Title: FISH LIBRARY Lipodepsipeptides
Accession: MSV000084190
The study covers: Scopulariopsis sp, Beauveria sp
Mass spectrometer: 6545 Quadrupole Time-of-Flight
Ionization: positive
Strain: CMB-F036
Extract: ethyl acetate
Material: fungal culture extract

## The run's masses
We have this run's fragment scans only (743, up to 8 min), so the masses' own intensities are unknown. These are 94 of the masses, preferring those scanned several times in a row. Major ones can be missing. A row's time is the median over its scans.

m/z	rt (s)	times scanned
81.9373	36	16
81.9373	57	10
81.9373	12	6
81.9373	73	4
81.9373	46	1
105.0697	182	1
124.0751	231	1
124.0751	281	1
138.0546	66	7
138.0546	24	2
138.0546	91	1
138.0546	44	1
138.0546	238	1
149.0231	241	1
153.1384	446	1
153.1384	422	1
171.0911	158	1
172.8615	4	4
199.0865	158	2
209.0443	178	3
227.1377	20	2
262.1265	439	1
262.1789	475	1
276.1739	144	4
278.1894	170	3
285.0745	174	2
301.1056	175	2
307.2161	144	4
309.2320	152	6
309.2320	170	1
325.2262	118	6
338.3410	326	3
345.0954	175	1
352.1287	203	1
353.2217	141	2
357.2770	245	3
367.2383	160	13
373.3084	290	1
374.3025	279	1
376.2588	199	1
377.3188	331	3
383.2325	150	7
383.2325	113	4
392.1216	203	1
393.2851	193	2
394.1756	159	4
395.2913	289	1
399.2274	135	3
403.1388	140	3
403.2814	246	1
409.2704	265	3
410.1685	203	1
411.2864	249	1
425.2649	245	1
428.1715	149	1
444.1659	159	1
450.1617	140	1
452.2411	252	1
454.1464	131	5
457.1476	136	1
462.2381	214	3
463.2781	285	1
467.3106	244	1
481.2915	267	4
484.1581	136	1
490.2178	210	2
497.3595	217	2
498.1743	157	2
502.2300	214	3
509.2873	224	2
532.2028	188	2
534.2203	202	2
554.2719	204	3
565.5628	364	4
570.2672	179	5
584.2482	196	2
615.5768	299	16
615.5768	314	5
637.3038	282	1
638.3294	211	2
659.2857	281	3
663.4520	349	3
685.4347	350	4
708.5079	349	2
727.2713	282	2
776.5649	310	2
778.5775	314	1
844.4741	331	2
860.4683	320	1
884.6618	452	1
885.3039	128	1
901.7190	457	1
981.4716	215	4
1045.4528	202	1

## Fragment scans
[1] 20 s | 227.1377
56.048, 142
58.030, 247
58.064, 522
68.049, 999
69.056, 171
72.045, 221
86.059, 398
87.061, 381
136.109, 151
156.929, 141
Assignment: Tentatively cyclo(L-Leu-L-4-Hyp), CC(C)CC1NC(=O)C2CC(O)CN2C1=O or a related isomer (C11H18N2O3, [M+H]+). Class: Carboxylic acids and derivatives.
Assigned peaks:
- 56.048 C3H6N+
- 58.030 C2H4NO+
- 58.064 C3H8N+
- 68.049 C4H6N+
- 72.045 C3H6NO+
- 86.059 C4H8NO+
Chance of each structure for C11H18N2O3 [M+H]+:
- 0.34 cyclo(L-Leu-L-4-Hyp), CC(C)CC1NC(=O)C2CC(O)CN2C1=O
- 0.09 cyclo(2-Hydroxy-Pro-Leu), CC(C)CC1NC(=O)C2(O)CCCN2C1=O
- 0.08 CCC(C)C1NC(=O)C2CC(O)CN2C1=O
- 0.07 CC(C)CC1NC(=O)C2C(O)CCN2C1=O
- 0.42 something else

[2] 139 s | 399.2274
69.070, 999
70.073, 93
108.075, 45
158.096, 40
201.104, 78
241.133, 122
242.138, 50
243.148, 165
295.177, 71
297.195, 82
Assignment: Tentatively Secofumigaclavine B, C=CC(C)(C)C(=O)Nc1cccc2c1C(=O)CC1C2C(OC(C)=O)C(C)CN1C (C23H30N2O4, [M+H]+).
Assigned peaks:
- 69.070 C5H9+
- 158.096 C11H12N+
- 201.104 C12H13N2O+
- 241.133 C15H17N2O+
- 243.148 C15H19N2O+
- 297.195 C19H25N2O+
Chance of each structure for C23H30N2O4 [M+H]+:
- 0.62 Secofumigaclavine B, C=CC(C)(C)C(=O)Nc1cccc2c1C(=O)CC1C2C(OC(C)=O)C(C)CN1C
- 0.38 something else

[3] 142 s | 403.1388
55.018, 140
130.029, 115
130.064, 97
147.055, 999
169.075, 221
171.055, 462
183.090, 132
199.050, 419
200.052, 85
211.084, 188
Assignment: Likely formula C22H18N4O4 ([M+H]+, ion C22H19N4O4+).
Assigned peaks:
- 55.018 C3H3O+
- 130.064 C9H8N+
- 147.055 C8H7N2O+
- 169.075 C11H9N2+
- 171.055 C10H7N2O+
- 183.090 C12H11N2+
- 199.050 C11H7N2O2+
Chance of each structure for C22H18N4O4 [M+H]+:
- 0.23 chaetominine, CC1C(=O)N2c3ccccc3C3(O)CC(n4cnc5ccccc5c4=O)C(=O)N1C23
- 0.11 Tryptoquivaline F, CC1NC2N(C1=O)c1ccccc1C21CC(n2cnc3ccccc3c2=O)C(=O)O1
- 0.66 something else

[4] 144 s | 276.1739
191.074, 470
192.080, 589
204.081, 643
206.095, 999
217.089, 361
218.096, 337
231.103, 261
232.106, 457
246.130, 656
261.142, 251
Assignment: Likely formula C20H21N ([M+H]+, ion C20H22N+).
Assigned peaks:
- 192.080 C14H10N+ (C6H12 lost)
- 204.081 C15H10N+ (C5H12 lost)
- 206.095 C15H12N+ (C5H10 lost)
- 218.096 C16H12N+ (C4H10 lost)
- 246.130 C18H16N+ (C2H6 lost)

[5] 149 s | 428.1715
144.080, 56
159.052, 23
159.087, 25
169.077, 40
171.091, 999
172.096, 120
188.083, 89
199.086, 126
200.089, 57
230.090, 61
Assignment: Likely formula C24H21N5O3 ([M+H]+, ion C24H22N5O3+). Class: Diazanaphthalenes.
Assigned peaks:
- 144.080 C10H10N+
- 169.077 C11H9N2+
- 171.091 C11H11N2+
- 199.086 C12H11N2O+
- 230.090 C12H12N3O2+

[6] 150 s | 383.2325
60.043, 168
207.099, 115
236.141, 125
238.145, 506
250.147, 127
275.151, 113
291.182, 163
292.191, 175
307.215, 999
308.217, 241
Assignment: Likely formula C23H30N2O3 ([M+H]+, ion C23H31N2O3+). Class: Ergoline and derivatives.
Assigned peaks:
- 60.043 C2H6NO+
- 207.099 C12H15O3+
- 236.141 C17H18N+
- 238.145 C13H20NO3+
- 291.182 C20H23N2+ (C3H8O3 lost)
- 292.191 C17H26NO3+ (C6H5N lost)
- 307.215 C21H27N2+ (C2H4O3 lost)

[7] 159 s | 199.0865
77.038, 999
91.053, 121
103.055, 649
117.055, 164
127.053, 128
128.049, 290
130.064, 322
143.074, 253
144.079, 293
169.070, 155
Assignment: Likely formula C12H10N2O ([M+H]+, ion C12H11N2O+).
Assigned peaks:
- 77.038 C6H5+
- 91.053 C7H7+
- 103.055 C8H7+ (C4H4N2O lost)
- 127.053 C10H7+ (C2H4N2O lost)
- 128.049 C9H6N+ (C3H5NO lost)
- 130.064 C9H8N+ (C3H3NO lost)
- 144.079 C10H10N+ (C2HNO lost)
Chance of each structure for C12H10N2O [M+H]+:
- 0.15 Harmol, Cc1[nH]ccc2c1[nH]c1cc(=O)ccc12
- 0.85 something else

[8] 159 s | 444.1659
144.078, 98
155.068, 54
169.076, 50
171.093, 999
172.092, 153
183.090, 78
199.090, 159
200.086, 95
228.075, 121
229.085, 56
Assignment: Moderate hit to BRD-K35234321-001-01-9, CC1C(=O)N2c3ccccc3C3(O)CC4C(=O)NC(C)(c5nc6ccccc6c(=O)n54)N1C23; C24H21N5O4 as [M+H]+. The formula is firmer than the structure. Compound class: Diazanaphthalenes.
Assigned peaks:
- 169.076 C11H9N2+
- 171.093 C11H11N2+
- 183.090 C12H11N2+
- 228.075 C12H10N3O2+
- 229.085 C14H13O3+

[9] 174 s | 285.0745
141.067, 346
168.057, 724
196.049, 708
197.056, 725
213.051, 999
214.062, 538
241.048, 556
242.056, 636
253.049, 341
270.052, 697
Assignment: Likely formula C16H12O5 ([M+H]+, ion C16H13O5+).
Assigned peaks:
- 213.051 C13H9O3+ (C3H4O2 lost)
- 241.048 C14H9O4+ (C2H4O lost)
- 253.049 C15H9O4+ (CH4O lost)
Chance of each structure for C16H12O5 [M+H]+:
- 0.07 Obtusifolin, COc1c(O)c(C)cc2c1C(=O)c1c(O)cccc1C2=O
- 0.06 Rubianthraquinone, COc1c(C)c(O)cc2c1C(=O)c1ccc(O)cc1C2=O
- 0.87 something else

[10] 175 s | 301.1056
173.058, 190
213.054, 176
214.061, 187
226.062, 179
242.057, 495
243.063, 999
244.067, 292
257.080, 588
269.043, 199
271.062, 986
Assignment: Likely formula C17H16O5 ([M+H]+, ion C17H17O5+).
Assigned peaks:
- 173.058 C11H9O2+
- 213.054 C13H9O3+ (C4H8O2 lost)
- 243.063 C14H11O4+ (C3H6O lost)
- 257.080 C15H13O4+ (C2H4O lost)
- 271.062 C15H11O5+ (C2H6 lost)
Chance of each structure for C17H16O5 [M+H]+:
- 0.08 1,3,6-trimethoxy-8-methylxanthen-9-one, COc1cc(C)c2c(=O)c3c(OC)cc(OC)cc3oc2c1
- 0.05 3,4,6-trimethoxy-1-methylxanthen-9-one, COc1ccc2c(=O)c3c(C)cc(OC)c(OC)c3oc2c1
- 0.05 3,4,8-trimethoxy-1-methylxanthen-9-one, COc1cc(C)c2c(=O)c3c(OC)cccc3oc2c1OC
- 0.04 5-methylflavasperone, COc1cc(OC)c2c(c1)cc(OC)c1c(=O)cc(C)oc12
- 0.78 something else

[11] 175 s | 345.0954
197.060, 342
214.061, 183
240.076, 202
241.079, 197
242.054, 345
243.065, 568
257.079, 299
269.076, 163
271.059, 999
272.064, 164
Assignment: C18H16O7, [M+H]+: Trypacidin or an isomer (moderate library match). COC(=O)C1=CC(=O)C=C(OC)C12Oc1cc(C)cc(OC)c1C2=O. Class: Benzofurans.
Assigned peaks:
- 197.060 C13H9O2+
- 243.065 C14H11O4+
- 257.079 C15H13O4+ (C3H4O3 lost)
- 271.059 C15H11O5+ (C3H6O2 lost)

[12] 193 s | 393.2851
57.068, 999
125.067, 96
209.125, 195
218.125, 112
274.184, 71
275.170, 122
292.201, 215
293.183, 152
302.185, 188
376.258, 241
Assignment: Likely CC(C)(C)C(=O)Nc1cc(NC(=O)C(C)(C)C)cc(NC(=O)C(C)(C)C)c1 (C21H33N3O3, [M+NH4]+).
Assigned peaks:
- 57.068 C4H9+ (piece *C(C)(C)C)
- 292.201 C16H26N3O2+ (piece *Nc1cc(NC(=O)C(C)(C)C)cc(NC(=O)C(C)(C)C)c1)
- 293.183 C16H25N2O3+
- 376.258 C21H34N3O3+ (NH3 lost)
Chance of each structure for C21H33N3O3 [M+NH4]+:
- 0.71 CC(C)(C)C(=O)Nc1cc(NC(=O)C(C)(C)C)cc(NC(=O)C(C)(C)C)c1
- 0.04 CC(C)(C)C(=O)Nc1cccc(NC(=O)C(C)(C)C)c1NC(=O)C(C)(C)C
- 0.25 something else

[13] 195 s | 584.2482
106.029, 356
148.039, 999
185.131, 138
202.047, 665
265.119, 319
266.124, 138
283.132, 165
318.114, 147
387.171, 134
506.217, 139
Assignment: [M+H]+ of C31H37NO10. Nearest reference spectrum Pyripyropene A, CC(=O)OCC1(C)C(OC(C)=O)CCC2(C)C1CC(OC(C)=O)C1(C)Oc3cc(-c4cccnc4)oc(=O)c3C(O)C21; the fit is partial, so an isomer is as likely. Compound class: Steroids and steroid derivatives.
Assigned peaks:
- 106.029 C6H4NO+
- 148.039 C8H6NO2+
- 185.131 C14H17+
- 265.119 C18H17O2+
- 283.132 C18H19O3+
- 506.217 C29H32NO7+ (C2H6O3 lost)

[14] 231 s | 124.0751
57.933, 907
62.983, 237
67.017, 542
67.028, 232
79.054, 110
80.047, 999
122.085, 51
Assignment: Likely formula C7H9NO ([M+H]+, ion C7H10NO+).
Assigned peaks:
- 67.017 C4H3O+ (C3H7N lost)
- 79.054 C6H7+ (CH3NO lost)
- 80.047 C5H6N+ (C2H4O lost)
Chance of each structure for C7H9NO [M+H]+:
- 0.04 4-amino-2-methylphenol, Cc1cc(N)ccc1O
- 0.04 1-pyridin-3-ylethanol, CC(O)c1cccnc1
- 0.03 OC1CCc2cccn21 (in silico)
- 0.89 something else

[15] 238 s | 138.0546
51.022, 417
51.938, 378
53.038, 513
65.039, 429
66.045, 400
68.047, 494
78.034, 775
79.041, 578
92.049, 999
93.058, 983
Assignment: Level 3: C7H7NO2 | [M+H]+ | Trigonelline or isomer | c1cc(C(=O)[O-])c[n+](C)c1. Compound class: Organoheterocyclic compounds / Pyridines and derivatives.
Assigned peaks:
- 51.022 C4H3+ (C3H5NO2 lost)
- 53.038 C4H5+ (C3H3NO2 lost)
- 65.039 C5H5+ (C2H3NO2 lost)
- 78.034 C5H4N+ (C2H4O2 lost)
- 92.049 C6H6N+ (CH2O2 lost)

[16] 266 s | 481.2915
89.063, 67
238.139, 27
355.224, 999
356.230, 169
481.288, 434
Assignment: Likely formula C28H42O5 ([M+Na]+, ion C28H42NaO5+). Class: Prenol lipids.

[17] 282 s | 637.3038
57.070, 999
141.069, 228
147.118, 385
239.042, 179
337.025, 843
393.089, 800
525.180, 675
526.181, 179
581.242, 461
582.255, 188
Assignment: Likely formula C33H50O8P2 ([M+H]+, ion C33H51O8P2+).
Assigned peaks:
- 57.070 C4H9+
- 141.069 C11H9+
- 239.042 C4H17O7P2+
- 393.089 C15H23O8P2+
- 525.180 C25H35O8P2+
- 581.242 C29H43O8P2+ (C4H8 lost)
Chance of each structure for C33H50O8P2 [M+H]+:
- 0.48 CC(C)(C)c1ccc(OP2(=O)OCC3(CO2)COP(=O)(Oc2ccc(C(C)(C)C)cc2C(C)(C)C)OC3)c(C(C)(C)C)c1
- 0.52 something else

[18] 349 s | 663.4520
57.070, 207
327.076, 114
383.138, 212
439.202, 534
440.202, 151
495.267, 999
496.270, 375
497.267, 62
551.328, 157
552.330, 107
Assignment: Level 3: C42H63O4P | [M+H]+ | Tris(2,4-di-tert-butylphenyl)phosphate or isomer | CC(C)(C)c1ccc(OP(=O)(Oc2ccc(C(C)(C)C)cc2C(C)(C)C)Oc2ccc(C(C)(C)C)cc2C(C)(C)C)c(C(C)(C)C)c1. Belongs to Organic phosphoric acids and derivatives.
Assigned peaks:
- 383.138 C22H24O4P+
- 439.202 C26H32O4P+
- 495.267 C30H40O4P+
- 551.328 C34H48O4P+

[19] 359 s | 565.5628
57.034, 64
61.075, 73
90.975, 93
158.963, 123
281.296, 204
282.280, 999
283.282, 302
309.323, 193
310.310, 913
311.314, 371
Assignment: [M+H]+ of C36H72N2O2; probably N-[2-(hexadecanoylamino)ethyl]octadecanamide, CCCCCCCCCCCCCCCCCC(=O)NCCNC(=O)CCCCCCCCCCCCCCC or a near isomer.
Assigned peaks:
- 57.034 C3H5O+
- 61.075 C2H9N2+
- 281.296 C18H37N2+
- 282.280 C18H36NO+
- 309.323 C20H41N2+
- 310.310 C20H40NO+

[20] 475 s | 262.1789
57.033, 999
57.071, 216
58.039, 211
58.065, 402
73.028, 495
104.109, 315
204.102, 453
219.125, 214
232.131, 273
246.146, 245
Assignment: Likely formula C16H23NO2 ([M+H]+, ion C16H24NO2+).
Assigned peaks:
- 57.033 C3H5O+
- 57.071 C4H9+
- 58.065 C3H8N+
- 73.028 C3H5O2+
- 104.109 C5H14NO+
- 204.102 C12H14NO2+ (C4H10 lost)
- 232.131 C14H18NO2+ (C2H6 lost)
- 246.146 C15H20NO2+ (CH4 lost)

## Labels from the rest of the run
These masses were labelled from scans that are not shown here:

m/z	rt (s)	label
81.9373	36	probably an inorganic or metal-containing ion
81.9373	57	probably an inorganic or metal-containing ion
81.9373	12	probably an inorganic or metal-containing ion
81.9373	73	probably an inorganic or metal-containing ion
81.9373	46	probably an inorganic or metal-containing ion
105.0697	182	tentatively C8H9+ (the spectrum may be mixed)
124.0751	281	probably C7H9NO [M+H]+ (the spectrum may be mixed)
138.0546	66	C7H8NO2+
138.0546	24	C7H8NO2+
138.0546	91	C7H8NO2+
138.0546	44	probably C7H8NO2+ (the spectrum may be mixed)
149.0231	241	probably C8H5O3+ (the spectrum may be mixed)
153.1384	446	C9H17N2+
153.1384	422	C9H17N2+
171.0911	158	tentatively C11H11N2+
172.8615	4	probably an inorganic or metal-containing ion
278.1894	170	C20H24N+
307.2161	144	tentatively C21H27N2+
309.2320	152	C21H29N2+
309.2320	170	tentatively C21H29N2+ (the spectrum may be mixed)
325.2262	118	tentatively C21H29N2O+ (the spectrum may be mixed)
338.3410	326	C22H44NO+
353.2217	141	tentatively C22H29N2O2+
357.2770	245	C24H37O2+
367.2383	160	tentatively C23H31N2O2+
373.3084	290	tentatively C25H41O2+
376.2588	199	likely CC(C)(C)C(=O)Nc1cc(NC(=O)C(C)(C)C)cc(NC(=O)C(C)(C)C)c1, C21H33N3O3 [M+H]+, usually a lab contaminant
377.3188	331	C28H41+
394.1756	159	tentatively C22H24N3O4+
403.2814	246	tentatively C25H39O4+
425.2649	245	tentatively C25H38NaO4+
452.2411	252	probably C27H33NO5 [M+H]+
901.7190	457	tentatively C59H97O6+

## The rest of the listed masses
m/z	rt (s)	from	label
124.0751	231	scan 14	probably C7H9NO [M+H]+
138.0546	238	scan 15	tentatively Trigonelline or an isomer, C7H7NO2 [M+H]+
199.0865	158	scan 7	probably C12H10N2O [M+H]+
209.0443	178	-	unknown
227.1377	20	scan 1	tentatively cyclo(L-Leu-L-4-Hyp) or an isomer, C11H18N2O3 [M+H]+
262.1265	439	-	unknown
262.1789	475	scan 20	probably C16H23NO2 [M+H]+
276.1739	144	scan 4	probably C20H21N [M+H]+
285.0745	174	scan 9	probably C16H12O5 [M+H]+
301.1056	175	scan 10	probably C17H16O5 [M+H]+
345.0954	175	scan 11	tentatively Trypacidin or an isomer, C18H16O7 [M+H]+
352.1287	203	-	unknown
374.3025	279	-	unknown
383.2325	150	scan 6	probably C23H30N2O3 [M+H]+
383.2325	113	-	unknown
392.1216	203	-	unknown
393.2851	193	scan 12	likely CC(C)(C)C(=O)Nc1cc(NC(=O)C(C)(C)C)cc(NC(=O)C(C)(C)C)c1, C21H33N3O3 [M+NH4]+, usually a lab contaminant
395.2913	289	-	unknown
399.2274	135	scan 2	tentatively Secofumigaclavine B, C23H30N2O4 [M+H]+
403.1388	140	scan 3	probably C22H18N4O4 [M+H]+
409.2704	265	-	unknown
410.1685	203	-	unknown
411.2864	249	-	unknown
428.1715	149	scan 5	probably C24H21N5O3 [M+H]+
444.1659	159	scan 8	tentatively BRD-K35234321-001-01-9 or an isomer, C24H21N5O4 [M+H]+
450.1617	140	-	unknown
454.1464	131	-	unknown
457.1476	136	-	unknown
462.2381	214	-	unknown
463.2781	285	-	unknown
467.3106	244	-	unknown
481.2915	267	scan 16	probably C28H42O5 [M+Na]+
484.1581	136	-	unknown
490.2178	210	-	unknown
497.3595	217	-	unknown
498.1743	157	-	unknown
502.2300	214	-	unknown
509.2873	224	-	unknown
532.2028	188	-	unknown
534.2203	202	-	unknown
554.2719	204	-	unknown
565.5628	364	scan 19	likely N-[2-(hexadecanoylamino)ethyl]octadecanamide or an isomer, C36H72N2O2 [M+H]+, usually a lab contaminant
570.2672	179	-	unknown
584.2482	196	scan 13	tentatively Pyripyropene A or an isomer, C31H37NO10 [M+H]+
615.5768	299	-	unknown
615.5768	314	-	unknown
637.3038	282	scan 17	probably C33H50O8P2 [M+H]+
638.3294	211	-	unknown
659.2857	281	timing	probably [M+Na]+ of the molecule that gives 637.3038 (C33H50O8P2)
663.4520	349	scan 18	tentatively Tris(2,4-di-tert-butylphenyl)phosphate or an isomer, C42H63O4P [M+H]+, usually a lab contaminant
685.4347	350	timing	probably [M+Na]+ of the molecule that gives 663.4520 (tentatively Tris(2,4-di-tert-butylphenyl)phosphate or an isomer), usually a lab contaminant
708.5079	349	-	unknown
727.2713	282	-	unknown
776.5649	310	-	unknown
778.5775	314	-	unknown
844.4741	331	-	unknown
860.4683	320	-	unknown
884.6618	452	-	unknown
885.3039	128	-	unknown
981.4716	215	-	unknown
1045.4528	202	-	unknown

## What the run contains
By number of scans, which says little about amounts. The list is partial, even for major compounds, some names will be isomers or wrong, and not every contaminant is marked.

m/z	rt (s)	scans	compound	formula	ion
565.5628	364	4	likely N-[2-(hexadecanoylamino)ethyl]octadecanamide or an isomer, usually a lab contaminant	C36H72N2O2	[M+H]+
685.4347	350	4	tentatively Tris(2,4-di-tert-butylphenyl)phosphate or an isomer, usually a lab contaminant	C42H63O4P	probably [M+Na]+
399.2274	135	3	tentatively Secofumigaclavine B	C23H30N2O4	[M+H]+
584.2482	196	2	tentatively Pyripyropene A or an isomer	C31H37NO10	[M+H]+
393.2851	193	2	likely CC(C)(C)C(=O)Nc1cc(NC(=O)C(C)(C)C)cc(NC(=O)C(C)(C)C)c1, usually a lab contaminant	C21H33N3O3	[M+NH4]+
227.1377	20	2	tentatively cyclo(L-Leu-L-4-Hyp) or an isomer	C11H18N2O3	[M+H]+
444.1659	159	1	tentatively BRD-K35234321-001-01-9 or an isomer	C24H21N5O4	[M+H]+
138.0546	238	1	tentatively Trigonelline or an isomer	C7H7NO2	[M+H]+
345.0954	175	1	tentatively Trypacidin or an isomer	C18H16O7	[M+H]+